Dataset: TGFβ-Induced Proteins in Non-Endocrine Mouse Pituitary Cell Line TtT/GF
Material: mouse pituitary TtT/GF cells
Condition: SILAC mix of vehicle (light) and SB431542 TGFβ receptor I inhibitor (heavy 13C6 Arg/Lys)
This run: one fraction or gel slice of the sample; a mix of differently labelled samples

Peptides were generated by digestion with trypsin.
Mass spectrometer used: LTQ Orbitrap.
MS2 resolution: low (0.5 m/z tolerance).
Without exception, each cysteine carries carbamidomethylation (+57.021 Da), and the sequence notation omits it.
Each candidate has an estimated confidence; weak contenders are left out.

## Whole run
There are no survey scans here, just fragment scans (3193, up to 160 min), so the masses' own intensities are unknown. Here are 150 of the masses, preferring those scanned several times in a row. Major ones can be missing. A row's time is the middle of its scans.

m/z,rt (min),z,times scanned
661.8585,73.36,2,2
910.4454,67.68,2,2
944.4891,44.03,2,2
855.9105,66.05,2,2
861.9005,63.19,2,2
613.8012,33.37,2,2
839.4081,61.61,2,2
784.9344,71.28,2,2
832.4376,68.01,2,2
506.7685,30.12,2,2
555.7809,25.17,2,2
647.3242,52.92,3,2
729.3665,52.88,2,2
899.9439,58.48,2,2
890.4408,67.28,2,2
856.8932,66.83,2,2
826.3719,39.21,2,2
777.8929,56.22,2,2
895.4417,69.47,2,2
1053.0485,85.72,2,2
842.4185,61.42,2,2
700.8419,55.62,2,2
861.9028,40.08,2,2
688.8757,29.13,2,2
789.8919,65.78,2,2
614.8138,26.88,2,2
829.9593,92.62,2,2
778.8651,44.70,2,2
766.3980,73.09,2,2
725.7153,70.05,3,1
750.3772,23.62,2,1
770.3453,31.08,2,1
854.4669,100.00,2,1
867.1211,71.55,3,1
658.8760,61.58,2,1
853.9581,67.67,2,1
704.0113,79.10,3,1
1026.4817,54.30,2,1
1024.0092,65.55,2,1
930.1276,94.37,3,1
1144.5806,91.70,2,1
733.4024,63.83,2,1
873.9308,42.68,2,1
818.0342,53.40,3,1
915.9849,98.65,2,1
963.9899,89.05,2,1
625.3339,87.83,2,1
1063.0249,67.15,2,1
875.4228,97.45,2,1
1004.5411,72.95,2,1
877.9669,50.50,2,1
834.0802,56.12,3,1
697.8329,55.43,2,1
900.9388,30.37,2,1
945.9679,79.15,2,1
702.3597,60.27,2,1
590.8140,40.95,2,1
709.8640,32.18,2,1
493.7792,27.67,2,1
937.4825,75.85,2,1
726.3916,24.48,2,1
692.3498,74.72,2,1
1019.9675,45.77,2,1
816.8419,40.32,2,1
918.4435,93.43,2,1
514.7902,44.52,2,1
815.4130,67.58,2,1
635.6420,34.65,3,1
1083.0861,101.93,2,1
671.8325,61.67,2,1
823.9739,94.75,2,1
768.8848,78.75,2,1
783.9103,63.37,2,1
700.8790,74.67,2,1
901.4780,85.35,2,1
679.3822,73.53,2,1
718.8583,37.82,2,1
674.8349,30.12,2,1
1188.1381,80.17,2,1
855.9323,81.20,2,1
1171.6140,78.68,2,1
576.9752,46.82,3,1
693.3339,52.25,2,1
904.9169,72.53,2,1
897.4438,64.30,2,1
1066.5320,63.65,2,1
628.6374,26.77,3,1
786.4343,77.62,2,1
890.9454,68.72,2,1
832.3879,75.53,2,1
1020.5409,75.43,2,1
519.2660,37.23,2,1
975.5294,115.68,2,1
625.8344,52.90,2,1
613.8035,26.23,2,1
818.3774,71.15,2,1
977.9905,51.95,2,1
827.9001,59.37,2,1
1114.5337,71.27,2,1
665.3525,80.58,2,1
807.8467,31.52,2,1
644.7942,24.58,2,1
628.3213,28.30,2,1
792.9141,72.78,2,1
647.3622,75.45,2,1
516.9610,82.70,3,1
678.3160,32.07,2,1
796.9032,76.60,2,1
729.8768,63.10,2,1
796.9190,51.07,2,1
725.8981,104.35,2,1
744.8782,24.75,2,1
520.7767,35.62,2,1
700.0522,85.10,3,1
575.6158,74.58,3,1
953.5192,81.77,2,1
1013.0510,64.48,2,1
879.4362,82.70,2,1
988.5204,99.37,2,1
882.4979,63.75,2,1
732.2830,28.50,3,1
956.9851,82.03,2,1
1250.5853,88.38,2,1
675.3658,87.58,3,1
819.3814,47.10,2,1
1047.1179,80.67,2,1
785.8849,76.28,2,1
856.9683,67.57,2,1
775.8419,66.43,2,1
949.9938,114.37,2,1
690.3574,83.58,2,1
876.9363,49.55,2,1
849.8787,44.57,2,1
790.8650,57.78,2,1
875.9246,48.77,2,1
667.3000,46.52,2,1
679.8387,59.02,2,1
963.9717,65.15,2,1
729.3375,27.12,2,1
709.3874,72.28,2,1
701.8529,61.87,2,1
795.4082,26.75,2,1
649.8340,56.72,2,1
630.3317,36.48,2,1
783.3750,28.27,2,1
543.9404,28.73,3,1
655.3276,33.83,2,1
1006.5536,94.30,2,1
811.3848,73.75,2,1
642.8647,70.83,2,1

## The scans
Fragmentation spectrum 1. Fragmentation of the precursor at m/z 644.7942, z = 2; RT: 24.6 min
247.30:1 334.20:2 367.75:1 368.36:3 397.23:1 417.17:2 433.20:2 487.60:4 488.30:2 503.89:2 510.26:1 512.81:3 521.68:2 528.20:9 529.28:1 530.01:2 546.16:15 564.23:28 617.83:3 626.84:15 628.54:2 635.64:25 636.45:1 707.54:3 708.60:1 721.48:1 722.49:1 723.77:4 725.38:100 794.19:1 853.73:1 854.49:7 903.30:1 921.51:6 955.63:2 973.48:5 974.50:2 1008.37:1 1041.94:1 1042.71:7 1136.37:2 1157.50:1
Leading candidate: MDSTEPPYSQK[+6.0201] (confidence 0.99)
From: Elongation factor 1-alpha 1 (Eef1a1, P10126)
Peak labels: y6 (725.38), b5 (564.23), p-H2O++ (635.64), b5-H2O (546.16), y7 (854.49), y9 (1042.71), b8 (921.51), y6-H2O (707.54), y3 (368.36), y8 (955.63), b4-H2O (417.17), y5 (628.54), y6-H2O isotope (708.60)

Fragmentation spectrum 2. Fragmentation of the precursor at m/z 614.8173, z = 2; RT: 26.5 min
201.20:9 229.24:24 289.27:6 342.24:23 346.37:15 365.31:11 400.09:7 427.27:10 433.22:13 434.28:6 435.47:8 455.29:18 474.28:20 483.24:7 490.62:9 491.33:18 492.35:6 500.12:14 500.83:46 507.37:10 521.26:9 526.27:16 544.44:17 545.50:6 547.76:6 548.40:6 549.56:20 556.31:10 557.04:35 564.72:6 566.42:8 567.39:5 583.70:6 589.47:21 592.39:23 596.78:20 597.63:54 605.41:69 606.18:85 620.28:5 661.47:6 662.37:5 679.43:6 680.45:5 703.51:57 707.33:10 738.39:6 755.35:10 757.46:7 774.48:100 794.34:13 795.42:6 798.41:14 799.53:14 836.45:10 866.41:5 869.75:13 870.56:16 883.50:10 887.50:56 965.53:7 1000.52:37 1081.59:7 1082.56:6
Leading candidate: VEIIANDQGNR (confidence 0.99)
From: Heat shock cognate 71 kDa protein (Hspa8, P63017) (or a close relative)
Peak labels: y7 (774.48), p-H2O++ (606.18), y6 (703.51), y8 (887.50), y9++ (500.83), y9 (1000.52), b2 (229.24), b3 (342.24), y5 (589.47), y4 (474.28), b4 (455.29), b5 (526.27), y8-NH3 (870.56), y3 (346.37), a4 (427.27), b8 (883.50), b7 (755.35), a2 (201.20), y7-NH3 (757.46), b7-NH3 (738.39), y2 (289.27), b8-NH3 (866.41)

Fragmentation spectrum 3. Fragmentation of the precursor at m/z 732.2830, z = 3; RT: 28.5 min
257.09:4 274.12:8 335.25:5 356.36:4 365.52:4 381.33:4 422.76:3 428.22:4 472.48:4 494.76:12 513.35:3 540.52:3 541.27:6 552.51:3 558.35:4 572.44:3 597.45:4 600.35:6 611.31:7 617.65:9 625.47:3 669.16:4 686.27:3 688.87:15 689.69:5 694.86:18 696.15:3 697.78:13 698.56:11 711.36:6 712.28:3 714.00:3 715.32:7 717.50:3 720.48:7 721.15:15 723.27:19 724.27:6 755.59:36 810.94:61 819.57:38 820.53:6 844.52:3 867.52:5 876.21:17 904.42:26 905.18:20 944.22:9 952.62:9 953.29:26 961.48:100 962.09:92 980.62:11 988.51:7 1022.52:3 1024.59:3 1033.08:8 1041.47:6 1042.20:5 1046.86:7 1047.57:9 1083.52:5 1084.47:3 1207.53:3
Leading candidate: LCNGIQDCMDGSDEGAHCR (confidence 0.99)
From: Prolow-density lipoprotein receptor-related protein 1 (Lrp1, Q91ZX7)
Peak labels: b8 or y17++ (961.48), y14++ (819.57), y13++ (755.59), y16++ (904.42), y18+++ (694.86), y15++ (876.21), y12-H2O++ or y18-H2O+++ (688.87), y12++ (697.78), y9++ (494.76), b8-NH3 (944.22), y17-H2O++ (952.62), y11++ (617.65), b2 (274.12), y9 (988.51), y18++ (1041.47), y6-H2O (711.36), y5 (600.35), b5-NH3 (541.27), y2 (335.25), b5 (558.35), b4-NH3 (428.22), b10 (1207.53), b6 (686.27), y7 (844.52)

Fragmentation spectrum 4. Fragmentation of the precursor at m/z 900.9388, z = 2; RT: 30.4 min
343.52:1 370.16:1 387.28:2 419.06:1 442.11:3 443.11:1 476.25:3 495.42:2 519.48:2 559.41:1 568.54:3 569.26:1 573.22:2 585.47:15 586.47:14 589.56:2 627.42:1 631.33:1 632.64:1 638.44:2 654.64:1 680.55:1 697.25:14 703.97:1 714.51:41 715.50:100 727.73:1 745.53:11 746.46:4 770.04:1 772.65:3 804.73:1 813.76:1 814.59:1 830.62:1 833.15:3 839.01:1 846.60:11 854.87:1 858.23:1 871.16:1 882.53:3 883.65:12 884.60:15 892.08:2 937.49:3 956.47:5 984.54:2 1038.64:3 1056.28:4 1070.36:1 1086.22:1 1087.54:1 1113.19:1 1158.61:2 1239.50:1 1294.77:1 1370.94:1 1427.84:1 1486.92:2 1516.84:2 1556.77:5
Leading candidate: AAAASAAEAGIATPGTEGER (confidence 0.90)
From: Isoform Rpn10B of 26S proteasome non-ATPase regulatory subunit 4 (Psmd4, O35226-2) (or a close relative)
Peak labels: y15++ (715.50), b9 (714.51), b11 (884.60), y8 (846.60), y7 (745.53), y7 isotope (746.46), b13-H2O (1038.64), b12-H2O (937.49), p-H2O++ (892.08), y12 (1158.61)

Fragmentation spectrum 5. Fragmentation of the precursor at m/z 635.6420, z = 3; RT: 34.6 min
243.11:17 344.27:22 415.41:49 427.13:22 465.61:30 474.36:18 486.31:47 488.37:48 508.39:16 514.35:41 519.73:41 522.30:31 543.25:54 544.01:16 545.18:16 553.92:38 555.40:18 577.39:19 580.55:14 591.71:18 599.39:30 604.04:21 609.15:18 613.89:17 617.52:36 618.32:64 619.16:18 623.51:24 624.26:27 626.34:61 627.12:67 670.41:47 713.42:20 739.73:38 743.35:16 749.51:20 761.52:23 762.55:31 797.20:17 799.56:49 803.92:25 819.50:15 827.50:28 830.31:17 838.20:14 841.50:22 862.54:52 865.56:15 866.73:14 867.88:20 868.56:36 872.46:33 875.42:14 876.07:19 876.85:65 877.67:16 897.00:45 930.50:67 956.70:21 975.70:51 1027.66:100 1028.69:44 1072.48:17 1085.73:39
Leading candidate: K[+6.0201]LEEDQIIMEDQNCK[+6.0201] (confidence 0.99)
From: Myosin-9 (Myh9, Q8VDD5)
Peak labels: y7 (930.50), b14++ (876.85), b10++ (618.32), b7 (862.54), b8 (975.70), y6 (799.56), b8++ or b4-H2O (488.37), y5 (670.41), b9++ (553.92), y8++ (522.30), y7++ (465.61), b6 (749.51), y4 (555.40), b13++ (797.20)

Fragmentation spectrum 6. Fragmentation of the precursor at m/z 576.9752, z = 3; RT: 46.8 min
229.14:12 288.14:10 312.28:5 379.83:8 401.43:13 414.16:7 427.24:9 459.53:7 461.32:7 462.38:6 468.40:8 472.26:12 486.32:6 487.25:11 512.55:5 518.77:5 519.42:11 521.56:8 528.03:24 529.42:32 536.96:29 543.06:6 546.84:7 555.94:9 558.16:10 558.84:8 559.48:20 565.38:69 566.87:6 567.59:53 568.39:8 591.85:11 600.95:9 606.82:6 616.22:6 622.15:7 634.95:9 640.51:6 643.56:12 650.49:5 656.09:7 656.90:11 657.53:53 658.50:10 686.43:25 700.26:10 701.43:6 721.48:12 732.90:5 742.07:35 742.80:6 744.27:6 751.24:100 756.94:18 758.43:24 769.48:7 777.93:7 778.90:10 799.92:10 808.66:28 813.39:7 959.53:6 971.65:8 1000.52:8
Leading candidate: LDEEKENLTQQLLR (confidence 0.99)
From: Pleckstrin homology-like domain family B member 2 (Phldb2, Q8K1N2)
Peak labels: y12++ (751.24), y5 (657.53), y12-H2O++ (742.07), y4 (529.42), b9++ (536.96), y13++ (808.66), y11++ (686.43), y6 (758.43), b9-H2O++ (528.03), y3 (401.43), b12++ (721.48), b2 (229.14), b4 (487.25), b10-H2O++ (591.85), y5 isotope (658.50), y2 (288.14), y9++ (558.16), b10++ (600.95), b8 (971.65), y6++ (379.83), b13++ (777.93), y10++ (622.15), b6 (744.27), b8++ (486.32), y5-NH3 (640.51)

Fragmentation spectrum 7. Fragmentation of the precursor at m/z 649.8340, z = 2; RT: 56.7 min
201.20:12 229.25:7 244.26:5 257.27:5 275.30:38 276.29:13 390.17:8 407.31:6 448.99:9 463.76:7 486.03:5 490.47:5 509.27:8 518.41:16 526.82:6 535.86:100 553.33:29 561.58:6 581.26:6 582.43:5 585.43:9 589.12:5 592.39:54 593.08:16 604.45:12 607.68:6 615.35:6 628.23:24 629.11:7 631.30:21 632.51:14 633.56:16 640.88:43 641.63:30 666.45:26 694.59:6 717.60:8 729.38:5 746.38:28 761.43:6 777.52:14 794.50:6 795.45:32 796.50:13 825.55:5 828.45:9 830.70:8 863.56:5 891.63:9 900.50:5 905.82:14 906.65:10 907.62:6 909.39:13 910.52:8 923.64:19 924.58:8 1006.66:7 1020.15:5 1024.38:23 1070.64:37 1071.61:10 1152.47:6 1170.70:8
Leading candidate: DIFQEIYDKK (confidence 0.99)
From: Isocitrate dehydrogenase [NADP] cytoplasmic (Idh1, O88844)
Peak labels: y8++ (535.86), y9++ (592.39), p-H2O++ (640.88), y2 (275.30), y8 (1070.64), y6 (795.45), y4 (553.33), b6 (746.38), y5 (666.45), b8 (1024.38), y7 (923.64), y6-H2O (777.52), y6 isotope (796.50), b7 (909.39), a2 (201.20), y8 isotope (1071.61), y3 (390.17), y7 isotope (924.58), b7 isotope (910.52), b2 (229.25), b5-H2O (615.35), b9 (1152.47), y8-H2O++ (526.82), y2-H2O (257.27), b6-NH3 (729.38)

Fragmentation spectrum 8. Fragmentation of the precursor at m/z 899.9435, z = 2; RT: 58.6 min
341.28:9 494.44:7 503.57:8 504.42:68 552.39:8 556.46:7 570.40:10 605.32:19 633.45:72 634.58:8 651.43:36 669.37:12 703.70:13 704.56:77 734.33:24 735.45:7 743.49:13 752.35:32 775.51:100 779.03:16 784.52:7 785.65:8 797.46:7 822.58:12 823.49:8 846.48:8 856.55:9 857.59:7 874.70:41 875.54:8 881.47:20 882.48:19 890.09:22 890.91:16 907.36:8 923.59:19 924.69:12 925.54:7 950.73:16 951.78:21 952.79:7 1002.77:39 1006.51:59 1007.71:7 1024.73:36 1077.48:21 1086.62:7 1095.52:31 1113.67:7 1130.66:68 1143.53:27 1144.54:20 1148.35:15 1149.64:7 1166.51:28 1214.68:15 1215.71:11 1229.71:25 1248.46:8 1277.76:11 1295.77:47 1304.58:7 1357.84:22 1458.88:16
Leading candidate: ELAQQVQQVAAEYCR[+6.0201] (confidence 0.99)
From: Probable ATP-dependent RNA helicase DDX5 (Ddx5, Q61656)
Peak labels: y6 (775.51), y5 (704.56), y4 (633.45), y3 (504.42), y9 (1130.66), b12 (1295.77), y7 (874.70), y8 (1002.77), b6-H2O (651.43), b9 (1024.73), y10 (1229.71), y11 (1357.84), y13++ (779.03), b13 (1458.88), y12++ (743.49), b6 (669.37), b12-H2O (1277.76), b5 (570.40), y7-H2O (856.55), y2 (341.28), y4 isotope (634.58), b5-H2O (552.39), y7 isotope (875.54), b7 (797.46), y9-NH3 (1113.67), b11-NH3 (1149.64)

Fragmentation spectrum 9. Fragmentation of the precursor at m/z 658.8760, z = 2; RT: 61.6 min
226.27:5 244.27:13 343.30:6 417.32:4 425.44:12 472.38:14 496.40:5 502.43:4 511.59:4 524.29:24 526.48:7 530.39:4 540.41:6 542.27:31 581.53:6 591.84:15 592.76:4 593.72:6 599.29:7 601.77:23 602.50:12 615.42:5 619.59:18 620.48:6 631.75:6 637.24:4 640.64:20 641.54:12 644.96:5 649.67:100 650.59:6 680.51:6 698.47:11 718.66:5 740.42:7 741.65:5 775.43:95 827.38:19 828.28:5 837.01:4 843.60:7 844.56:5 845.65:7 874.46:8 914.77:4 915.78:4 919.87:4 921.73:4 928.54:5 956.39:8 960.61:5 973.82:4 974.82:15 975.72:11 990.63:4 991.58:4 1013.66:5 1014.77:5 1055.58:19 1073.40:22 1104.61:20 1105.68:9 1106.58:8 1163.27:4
Leading candidate: VLETVGVFEVPK (confidence 0.99)
From: Polymerase delta-interacting protein 2 (Poldip2, Q91VA6)
Peak labels: p-H2O++ (649.67), y7 (775.43), b5 (542.27), b5-H2O (524.29), b10 (1073.40), y10 (1104.61), b10-H2O (1055.58), b8-H2O (827.38), y5 (619.59), b9 (974.82), y4 (472.38), y2 (244.27), b4-H2O (425.44), y5-NH3 (602.50), b7 (698.47), y10 isotope (1105.68), b9-H2O (956.39), y8 (874.46), b8 (845.65), b6 (599.29), b7-H2O (680.51), y3 (343.30), y5 isotope (620.48), b6-H2O (581.53), y2-H2O (226.27), b8-H2O isotope (828.28)

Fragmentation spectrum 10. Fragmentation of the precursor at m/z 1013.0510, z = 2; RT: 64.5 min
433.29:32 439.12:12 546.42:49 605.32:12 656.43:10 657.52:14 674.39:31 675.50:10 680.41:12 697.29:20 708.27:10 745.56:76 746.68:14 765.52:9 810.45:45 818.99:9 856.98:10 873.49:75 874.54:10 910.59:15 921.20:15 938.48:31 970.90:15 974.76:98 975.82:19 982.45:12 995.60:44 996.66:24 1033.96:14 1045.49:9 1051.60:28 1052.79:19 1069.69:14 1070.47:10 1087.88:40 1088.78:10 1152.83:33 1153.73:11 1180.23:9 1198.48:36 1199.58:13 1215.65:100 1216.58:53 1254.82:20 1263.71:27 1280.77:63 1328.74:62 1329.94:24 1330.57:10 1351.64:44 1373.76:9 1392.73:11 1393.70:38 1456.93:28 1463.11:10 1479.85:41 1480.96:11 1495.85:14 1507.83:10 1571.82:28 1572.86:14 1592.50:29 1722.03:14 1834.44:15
Leading candidate: IIGAVDQIQLTQAQLEER (confidence 0.99)
From: Caveolae-associated protein 1 (Cavin1, O54724)
Peak labels: y10 (1215.65), y8 (974.76), y6 (745.56), y7 (873.49), b12 (1280.77), y11 (1328.74), y10 isotope (1216.58), y4 (546.42), b8 (810.45), b13 (1351.64), b14 (1479.85), y9 (1087.88), b11 (1152.83), y3 (433.29), y5 (674.39), b9 (938.48), y13 (1571.82), y12 (1456.93), b10 (1051.60), b12-NH3 (1263.71), y11 isotope (1329.94), b7 (697.29), b10 isotope (1052.79), y8 isotope (975.82), a9 (910.59), y9-H2O (1069.69), y6 isotope (746.68), y13 isotope (1572.86), b16 (1722.03), b7-NH3 (680.41), b11 isotope (1153.73), b14 isotope (1480.96), y5 isotope (675.50), y7 isotope (874.54), y9 isotope (1088.78)

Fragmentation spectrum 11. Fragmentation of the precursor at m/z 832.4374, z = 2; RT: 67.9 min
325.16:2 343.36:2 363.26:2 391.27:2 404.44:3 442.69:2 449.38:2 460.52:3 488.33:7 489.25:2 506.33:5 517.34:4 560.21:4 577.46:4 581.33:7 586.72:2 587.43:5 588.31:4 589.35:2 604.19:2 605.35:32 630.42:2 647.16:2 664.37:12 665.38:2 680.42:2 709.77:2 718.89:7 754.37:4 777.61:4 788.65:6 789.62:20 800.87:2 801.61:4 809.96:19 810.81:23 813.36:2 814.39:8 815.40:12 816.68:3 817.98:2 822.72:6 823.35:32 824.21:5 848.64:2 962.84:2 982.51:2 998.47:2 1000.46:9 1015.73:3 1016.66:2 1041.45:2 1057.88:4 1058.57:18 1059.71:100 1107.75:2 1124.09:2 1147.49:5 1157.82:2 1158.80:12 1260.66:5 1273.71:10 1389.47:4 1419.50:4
Leading candidate: GVAYDVPNAIFLEQK (confidence 0.99)
From: Lanosterol 14-alpha demethylase (Cyp51a1, Q8K0C4)
Peak labels: y9 (1059.71), b6 (605.35), p-H2O++ (823.35), y10 (1158.80), y5 (664.37), y11 (1273.71), b10 (1000.46), y12++ (718.89), b5-H2O (488.33), b5 (506.33), b12 (1260.66), b11 (1147.49), b6-H2O (587.43), y13++ (754.37), a6 (577.46), y4 (517.34), y6 (777.61), y3 (404.44), y9-H2O (1041.45), y5 isotope (665.38), b5-H2O isotope (489.25)

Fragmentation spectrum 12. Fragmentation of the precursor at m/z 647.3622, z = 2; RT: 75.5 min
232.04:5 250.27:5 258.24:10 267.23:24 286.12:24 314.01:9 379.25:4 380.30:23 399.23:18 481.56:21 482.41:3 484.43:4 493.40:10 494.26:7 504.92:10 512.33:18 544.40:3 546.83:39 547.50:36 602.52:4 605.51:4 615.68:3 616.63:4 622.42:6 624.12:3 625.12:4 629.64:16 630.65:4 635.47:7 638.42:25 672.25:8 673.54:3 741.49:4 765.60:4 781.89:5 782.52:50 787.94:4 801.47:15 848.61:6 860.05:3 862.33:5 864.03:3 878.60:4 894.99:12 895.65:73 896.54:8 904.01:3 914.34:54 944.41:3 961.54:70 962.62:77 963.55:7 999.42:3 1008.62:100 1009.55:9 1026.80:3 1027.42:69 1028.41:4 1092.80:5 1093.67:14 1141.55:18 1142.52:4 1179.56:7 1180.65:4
Leading candidate: DGIILCELINK[+6.0201] (confidence 0.99)
From: Calponin-3 (Cnn3, Q9DAW9)
Peak labels: y8 (1008.62), y7 (895.65), y6 (782.52), p-H2O++ (638.42), y2 (267.23), b3 (286.12), y3 (380.30), b4 (399.23), b5 (512.33), b10 (1141.55), b7 (801.47), a3 (258.24), y8++ (504.92), y4 (493.40), y7 isotope (896.54), b6 (672.25), y5 (622.42), y2-NH3 (250.27), b10 isotope (1142.52), a5 (484.43), y7-NH3 (878.60)

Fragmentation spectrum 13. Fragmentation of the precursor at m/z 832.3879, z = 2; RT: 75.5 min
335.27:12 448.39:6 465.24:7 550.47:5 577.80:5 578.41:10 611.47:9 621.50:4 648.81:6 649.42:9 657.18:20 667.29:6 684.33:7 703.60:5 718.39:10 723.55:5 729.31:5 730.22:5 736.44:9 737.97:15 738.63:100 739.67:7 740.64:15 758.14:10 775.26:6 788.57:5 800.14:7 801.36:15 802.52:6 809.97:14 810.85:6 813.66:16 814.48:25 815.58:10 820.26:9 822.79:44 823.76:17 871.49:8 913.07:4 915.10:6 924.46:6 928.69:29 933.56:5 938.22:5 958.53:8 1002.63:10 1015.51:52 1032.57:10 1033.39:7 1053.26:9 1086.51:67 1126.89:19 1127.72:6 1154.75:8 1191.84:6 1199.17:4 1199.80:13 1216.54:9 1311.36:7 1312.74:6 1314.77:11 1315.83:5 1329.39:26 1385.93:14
Leading candidate: FMADIASGMEYLSTK (confidence 0.99)
From: Tyrosine-protein kinase receptor UFO (Axl, Q00993)
Peak labels: y10 (1086.51), y9 (1015.51), y8 (928.69), y6 (740.64), y13 (1385.93), y11 (1199.80), y3 (335.27), y12 (1314.77), b5 (578.41), b7-H2O (718.39), b7 (736.44), b6 (649.42), y5 (611.47), b11 (1216.54), y7 (871.49), b4 (465.24), y4 (448.39), b9 (924.46), a5 (550.47), y6-NH3 (723.55), y12 isotope (1315.83), a6 (621.50)

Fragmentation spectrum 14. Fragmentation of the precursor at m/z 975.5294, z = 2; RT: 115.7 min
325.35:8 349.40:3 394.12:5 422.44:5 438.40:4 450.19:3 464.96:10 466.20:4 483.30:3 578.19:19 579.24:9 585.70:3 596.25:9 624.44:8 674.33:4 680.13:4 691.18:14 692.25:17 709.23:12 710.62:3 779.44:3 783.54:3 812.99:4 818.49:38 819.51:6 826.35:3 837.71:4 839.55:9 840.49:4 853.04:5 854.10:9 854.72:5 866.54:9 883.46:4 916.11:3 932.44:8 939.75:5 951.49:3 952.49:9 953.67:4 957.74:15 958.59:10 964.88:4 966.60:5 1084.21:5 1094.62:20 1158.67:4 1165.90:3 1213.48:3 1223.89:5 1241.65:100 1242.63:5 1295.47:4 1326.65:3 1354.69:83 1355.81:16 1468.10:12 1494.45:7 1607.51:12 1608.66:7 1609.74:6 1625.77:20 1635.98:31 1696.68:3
Leading candidate: ENAPAIIFIDEIDAIATK[+6.0201] (confidence 0.99)
From: 26S proteasome regulatory subunit 6B (Psmc4, P54775)
Peak labels: y11 (1241.65), y12 (1354.69), y15++ (818.49), y15 (1635.98), y10 (1094.62), b15 (1625.77), b6-H2O (578.19), b7-NH3 (692.25), y12 isotope (1355.81), b7-H2O (691.18), b7 (709.23), y13 (1468.10), b6 (596.25), b8-NH3 (839.55), b9-NH3 (952.49), y16++ (854.10), y8 (866.54), y6 (624.44), y3 (325.35), y11 isotope (1242.63), p-H2O++ (966.60), b4-H2O (394.12), b8-NH3 isotope (840.49), y4 (438.40), b9-NH3 isotope (953.67), b9-H2O (951.49), b11 (1213.48), b12 (1326.65), b5 (483.30)

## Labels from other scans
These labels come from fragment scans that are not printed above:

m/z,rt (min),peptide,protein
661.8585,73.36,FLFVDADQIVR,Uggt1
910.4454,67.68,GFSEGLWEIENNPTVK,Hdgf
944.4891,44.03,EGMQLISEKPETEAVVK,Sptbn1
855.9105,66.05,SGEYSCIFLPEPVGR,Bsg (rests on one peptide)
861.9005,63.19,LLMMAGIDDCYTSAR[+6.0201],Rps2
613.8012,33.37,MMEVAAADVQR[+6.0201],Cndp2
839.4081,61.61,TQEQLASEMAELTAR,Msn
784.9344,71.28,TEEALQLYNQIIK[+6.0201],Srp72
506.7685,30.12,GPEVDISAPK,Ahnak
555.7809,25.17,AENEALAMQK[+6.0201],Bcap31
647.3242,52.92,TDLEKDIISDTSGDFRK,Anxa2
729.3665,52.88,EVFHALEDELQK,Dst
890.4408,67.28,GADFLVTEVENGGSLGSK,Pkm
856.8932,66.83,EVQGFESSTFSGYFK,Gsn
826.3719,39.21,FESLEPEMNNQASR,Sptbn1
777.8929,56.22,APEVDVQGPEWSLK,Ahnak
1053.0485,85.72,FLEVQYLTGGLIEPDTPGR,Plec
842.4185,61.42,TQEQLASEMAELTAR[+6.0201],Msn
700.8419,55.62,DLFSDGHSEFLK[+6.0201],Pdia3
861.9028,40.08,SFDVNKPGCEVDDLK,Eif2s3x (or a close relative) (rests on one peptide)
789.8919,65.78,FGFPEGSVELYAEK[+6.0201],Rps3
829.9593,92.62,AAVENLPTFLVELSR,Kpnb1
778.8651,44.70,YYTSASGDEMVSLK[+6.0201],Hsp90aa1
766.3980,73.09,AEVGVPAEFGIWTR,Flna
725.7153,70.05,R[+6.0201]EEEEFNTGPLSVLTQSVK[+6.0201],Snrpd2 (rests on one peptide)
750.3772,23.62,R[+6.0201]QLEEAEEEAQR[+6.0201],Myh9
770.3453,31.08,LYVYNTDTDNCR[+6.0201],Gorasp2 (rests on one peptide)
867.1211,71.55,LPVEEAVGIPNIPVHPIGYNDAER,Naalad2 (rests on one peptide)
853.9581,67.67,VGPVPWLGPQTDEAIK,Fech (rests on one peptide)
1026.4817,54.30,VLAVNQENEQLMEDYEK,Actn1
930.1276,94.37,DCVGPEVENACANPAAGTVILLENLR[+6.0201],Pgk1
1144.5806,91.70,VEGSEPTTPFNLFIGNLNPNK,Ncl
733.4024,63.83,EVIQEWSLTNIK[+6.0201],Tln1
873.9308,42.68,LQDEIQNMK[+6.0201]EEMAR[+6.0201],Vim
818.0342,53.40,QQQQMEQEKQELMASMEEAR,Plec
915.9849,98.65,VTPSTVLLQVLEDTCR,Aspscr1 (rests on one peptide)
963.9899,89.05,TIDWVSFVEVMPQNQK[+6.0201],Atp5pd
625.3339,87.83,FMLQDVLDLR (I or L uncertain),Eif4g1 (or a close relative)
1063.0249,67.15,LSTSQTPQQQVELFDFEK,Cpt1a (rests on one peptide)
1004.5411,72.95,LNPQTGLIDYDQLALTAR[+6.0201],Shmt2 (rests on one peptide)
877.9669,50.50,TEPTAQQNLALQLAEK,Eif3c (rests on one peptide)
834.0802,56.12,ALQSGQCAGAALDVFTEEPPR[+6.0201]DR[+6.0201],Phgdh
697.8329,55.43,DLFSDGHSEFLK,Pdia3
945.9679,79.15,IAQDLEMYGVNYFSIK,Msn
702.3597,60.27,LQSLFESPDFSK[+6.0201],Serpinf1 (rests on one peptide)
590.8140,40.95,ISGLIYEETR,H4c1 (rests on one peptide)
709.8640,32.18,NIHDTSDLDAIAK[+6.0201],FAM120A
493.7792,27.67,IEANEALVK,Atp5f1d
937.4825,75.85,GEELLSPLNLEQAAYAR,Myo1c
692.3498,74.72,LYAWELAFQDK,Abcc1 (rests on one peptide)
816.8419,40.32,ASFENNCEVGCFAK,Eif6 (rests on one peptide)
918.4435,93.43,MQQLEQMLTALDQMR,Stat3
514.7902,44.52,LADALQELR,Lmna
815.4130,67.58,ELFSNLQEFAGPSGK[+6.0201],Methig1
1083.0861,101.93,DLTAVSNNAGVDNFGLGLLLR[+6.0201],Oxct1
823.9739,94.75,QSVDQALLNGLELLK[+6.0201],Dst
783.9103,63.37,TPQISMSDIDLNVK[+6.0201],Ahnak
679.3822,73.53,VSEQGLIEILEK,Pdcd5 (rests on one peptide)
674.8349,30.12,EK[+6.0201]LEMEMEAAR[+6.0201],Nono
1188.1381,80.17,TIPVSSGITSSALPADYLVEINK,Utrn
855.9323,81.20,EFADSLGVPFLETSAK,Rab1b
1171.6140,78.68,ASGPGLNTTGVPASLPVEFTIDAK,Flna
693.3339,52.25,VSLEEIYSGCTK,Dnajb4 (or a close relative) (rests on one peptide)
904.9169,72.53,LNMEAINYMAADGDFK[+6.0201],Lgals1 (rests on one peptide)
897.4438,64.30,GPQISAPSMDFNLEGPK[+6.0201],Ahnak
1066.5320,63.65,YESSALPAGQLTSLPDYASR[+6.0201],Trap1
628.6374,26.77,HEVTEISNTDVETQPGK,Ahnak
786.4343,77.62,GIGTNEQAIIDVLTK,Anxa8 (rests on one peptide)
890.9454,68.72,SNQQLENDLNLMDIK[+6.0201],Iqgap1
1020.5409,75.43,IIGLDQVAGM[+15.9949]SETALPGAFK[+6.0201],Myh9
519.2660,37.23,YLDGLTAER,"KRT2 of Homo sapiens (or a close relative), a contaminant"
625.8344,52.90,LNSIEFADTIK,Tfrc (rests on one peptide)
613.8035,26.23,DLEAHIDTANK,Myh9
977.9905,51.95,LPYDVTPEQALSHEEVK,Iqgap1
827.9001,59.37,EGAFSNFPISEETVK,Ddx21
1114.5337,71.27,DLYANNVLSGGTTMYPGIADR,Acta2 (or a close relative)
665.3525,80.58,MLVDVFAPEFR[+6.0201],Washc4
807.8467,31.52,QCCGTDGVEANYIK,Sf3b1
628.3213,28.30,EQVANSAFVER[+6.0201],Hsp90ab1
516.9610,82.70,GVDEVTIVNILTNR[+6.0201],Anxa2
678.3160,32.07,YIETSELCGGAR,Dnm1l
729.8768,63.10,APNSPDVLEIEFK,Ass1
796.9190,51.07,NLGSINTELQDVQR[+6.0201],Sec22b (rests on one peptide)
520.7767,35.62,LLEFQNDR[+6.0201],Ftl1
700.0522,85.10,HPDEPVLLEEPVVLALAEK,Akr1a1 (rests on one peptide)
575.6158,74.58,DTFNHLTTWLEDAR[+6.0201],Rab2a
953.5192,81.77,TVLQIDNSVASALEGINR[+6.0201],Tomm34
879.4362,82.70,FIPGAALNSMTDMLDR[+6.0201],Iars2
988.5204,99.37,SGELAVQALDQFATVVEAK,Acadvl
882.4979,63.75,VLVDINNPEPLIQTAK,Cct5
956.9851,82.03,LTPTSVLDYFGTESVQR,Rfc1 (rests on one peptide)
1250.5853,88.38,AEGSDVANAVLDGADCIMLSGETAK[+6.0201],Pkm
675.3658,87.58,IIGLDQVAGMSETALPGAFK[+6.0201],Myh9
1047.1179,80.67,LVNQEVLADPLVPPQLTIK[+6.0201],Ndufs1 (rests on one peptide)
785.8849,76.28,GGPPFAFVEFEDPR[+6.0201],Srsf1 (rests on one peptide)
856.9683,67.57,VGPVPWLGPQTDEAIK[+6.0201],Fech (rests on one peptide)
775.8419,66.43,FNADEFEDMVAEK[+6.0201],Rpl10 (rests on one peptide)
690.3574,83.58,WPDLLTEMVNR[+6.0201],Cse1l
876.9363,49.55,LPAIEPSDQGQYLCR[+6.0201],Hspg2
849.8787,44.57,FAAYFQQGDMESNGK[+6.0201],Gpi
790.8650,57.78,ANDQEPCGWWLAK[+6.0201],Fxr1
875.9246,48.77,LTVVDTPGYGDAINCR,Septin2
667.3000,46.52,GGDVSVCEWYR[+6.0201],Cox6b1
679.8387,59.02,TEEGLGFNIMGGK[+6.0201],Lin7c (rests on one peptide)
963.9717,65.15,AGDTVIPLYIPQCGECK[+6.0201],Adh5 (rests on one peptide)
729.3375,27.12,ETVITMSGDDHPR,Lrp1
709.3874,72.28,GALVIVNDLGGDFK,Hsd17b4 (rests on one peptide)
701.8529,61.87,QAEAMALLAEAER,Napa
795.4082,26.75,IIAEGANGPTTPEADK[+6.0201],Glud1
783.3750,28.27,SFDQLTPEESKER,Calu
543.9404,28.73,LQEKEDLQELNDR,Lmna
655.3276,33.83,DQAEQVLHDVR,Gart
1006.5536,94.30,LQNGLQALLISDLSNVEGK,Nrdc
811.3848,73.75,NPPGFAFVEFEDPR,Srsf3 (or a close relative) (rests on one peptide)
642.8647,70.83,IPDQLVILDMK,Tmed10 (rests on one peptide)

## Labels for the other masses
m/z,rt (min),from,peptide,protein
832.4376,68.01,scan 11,GVAYDVPNAIFLEQK,Cyp51a1
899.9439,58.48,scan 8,ELAQQVQQVAAEYCR[+6.0201],Ddx5
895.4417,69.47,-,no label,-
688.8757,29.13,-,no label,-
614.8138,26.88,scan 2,VEIIANDQGNR,Hspa8 (or a close relative)
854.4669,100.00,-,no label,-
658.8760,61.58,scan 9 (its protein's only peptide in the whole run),VLETVGVFEVPK,Poldip2 (rests on one peptide)
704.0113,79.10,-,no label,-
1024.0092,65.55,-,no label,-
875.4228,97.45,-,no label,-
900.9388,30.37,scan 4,AAAASAAEAGIATPGTEGER,Psmd4 (or a close relative)
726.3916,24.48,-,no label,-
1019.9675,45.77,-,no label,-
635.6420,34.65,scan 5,K[+6.0201]LEEDQIIMEDQNCK[+6.0201],Myh9
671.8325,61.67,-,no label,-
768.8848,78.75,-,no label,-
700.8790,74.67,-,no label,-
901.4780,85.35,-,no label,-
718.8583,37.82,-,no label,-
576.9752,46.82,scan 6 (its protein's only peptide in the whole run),LDEEKENLTQQLLR,Phldb2 (rests on one peptide)
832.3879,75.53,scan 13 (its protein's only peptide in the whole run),FMADIASGMEYLSTK,Axl (rests on one peptide)
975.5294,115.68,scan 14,ENAPAIIFIDEIDAIATK[+6.0201],Psmc4
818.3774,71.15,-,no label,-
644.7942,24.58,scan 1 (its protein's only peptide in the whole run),MDSTEPPYSQK[+6.0201],Eef1a1 (rests on one peptide)
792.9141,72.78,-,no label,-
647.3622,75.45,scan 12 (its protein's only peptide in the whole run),DGIILCELINK[+6.0201],Cnn3 (rests on one peptide)
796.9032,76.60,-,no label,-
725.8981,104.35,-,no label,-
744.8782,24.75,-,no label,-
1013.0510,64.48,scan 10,IIGAVDQIQLTQAQLEER,Cavin1
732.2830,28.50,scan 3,LCNGIQDCMDGSDEGAHCR,Lrp1
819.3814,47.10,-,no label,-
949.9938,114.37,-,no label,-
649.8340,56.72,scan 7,DIFQEIYDKK,Idh1
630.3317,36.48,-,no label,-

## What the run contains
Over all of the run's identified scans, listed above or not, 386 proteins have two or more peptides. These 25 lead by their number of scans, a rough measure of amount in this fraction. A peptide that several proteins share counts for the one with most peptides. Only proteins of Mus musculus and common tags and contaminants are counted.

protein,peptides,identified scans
"Vimentin (Vim, P20152)",15,60
"AHNAK nucleoprotein (Ahnak, E9Q616)",28,51
"Plectin (Plec, Q9QXS1)",35,50
"Myosin-9 (Myh9, Q8VDD5)",25,48
"Trypsin (P00761, Sus scrofa), a common contaminant",2,30
"Spectrin beta chain, non-erythrocytic 1 (Sptbn1, Q62261)",16,29
"Actin, cytoplasmic 2 (Actg1, P63260) (or a close relative)",4,28
"Filamin-A (Flna, Q8BTM8)",18,26
"Pyruvate kinase PKM (Pkm, P52480)",10,26
"Ras GTPase-activating-like protein IQGAP1 (Iqgap1, Q9JKF1)",12,22
"Fibronectin (Fn1, P11276)",13,21
"Nestin (Nes, Q6P5H2)",12,20
"Prelamin-A/C (Lmna, P48678)",11,19
"Talin-1 (Tln1, P26039)",12,18
"Aconitate hydratase, mitochondrial (Aco2, Q99KI0)",10,17
"Spectrin alpha chain, non-erythrocytic 1 (Sptan1, P16546)",11,16
"Filamin-B (Flnb, Q80X90)",10,15
"Transitional endoplasmic reticulum ATPase (Vcp, Q01853)",10,15
"Stress-70 protein, mitochondrial (Hspa9, P38647)",8,13
"Heat shock cognate 71 kDa protein (Hspa8, P63017)",7,13
"Mitochondrial 10-formyltetrahydrofolate dehydrogenase (Aldh1l2, Q8K009)",8,12
"Annexin A2 (Anxa2, P07356)",6,12
"Protein disulfide-isomerase A3 (Pdia3, P27773)",5,12
"Alpha-actinin-4 (Actn4, P57780)",9,11
"Prolow-density lipoprotein receptor-related protein 1 (Lrp1, Q91ZX7)",8,11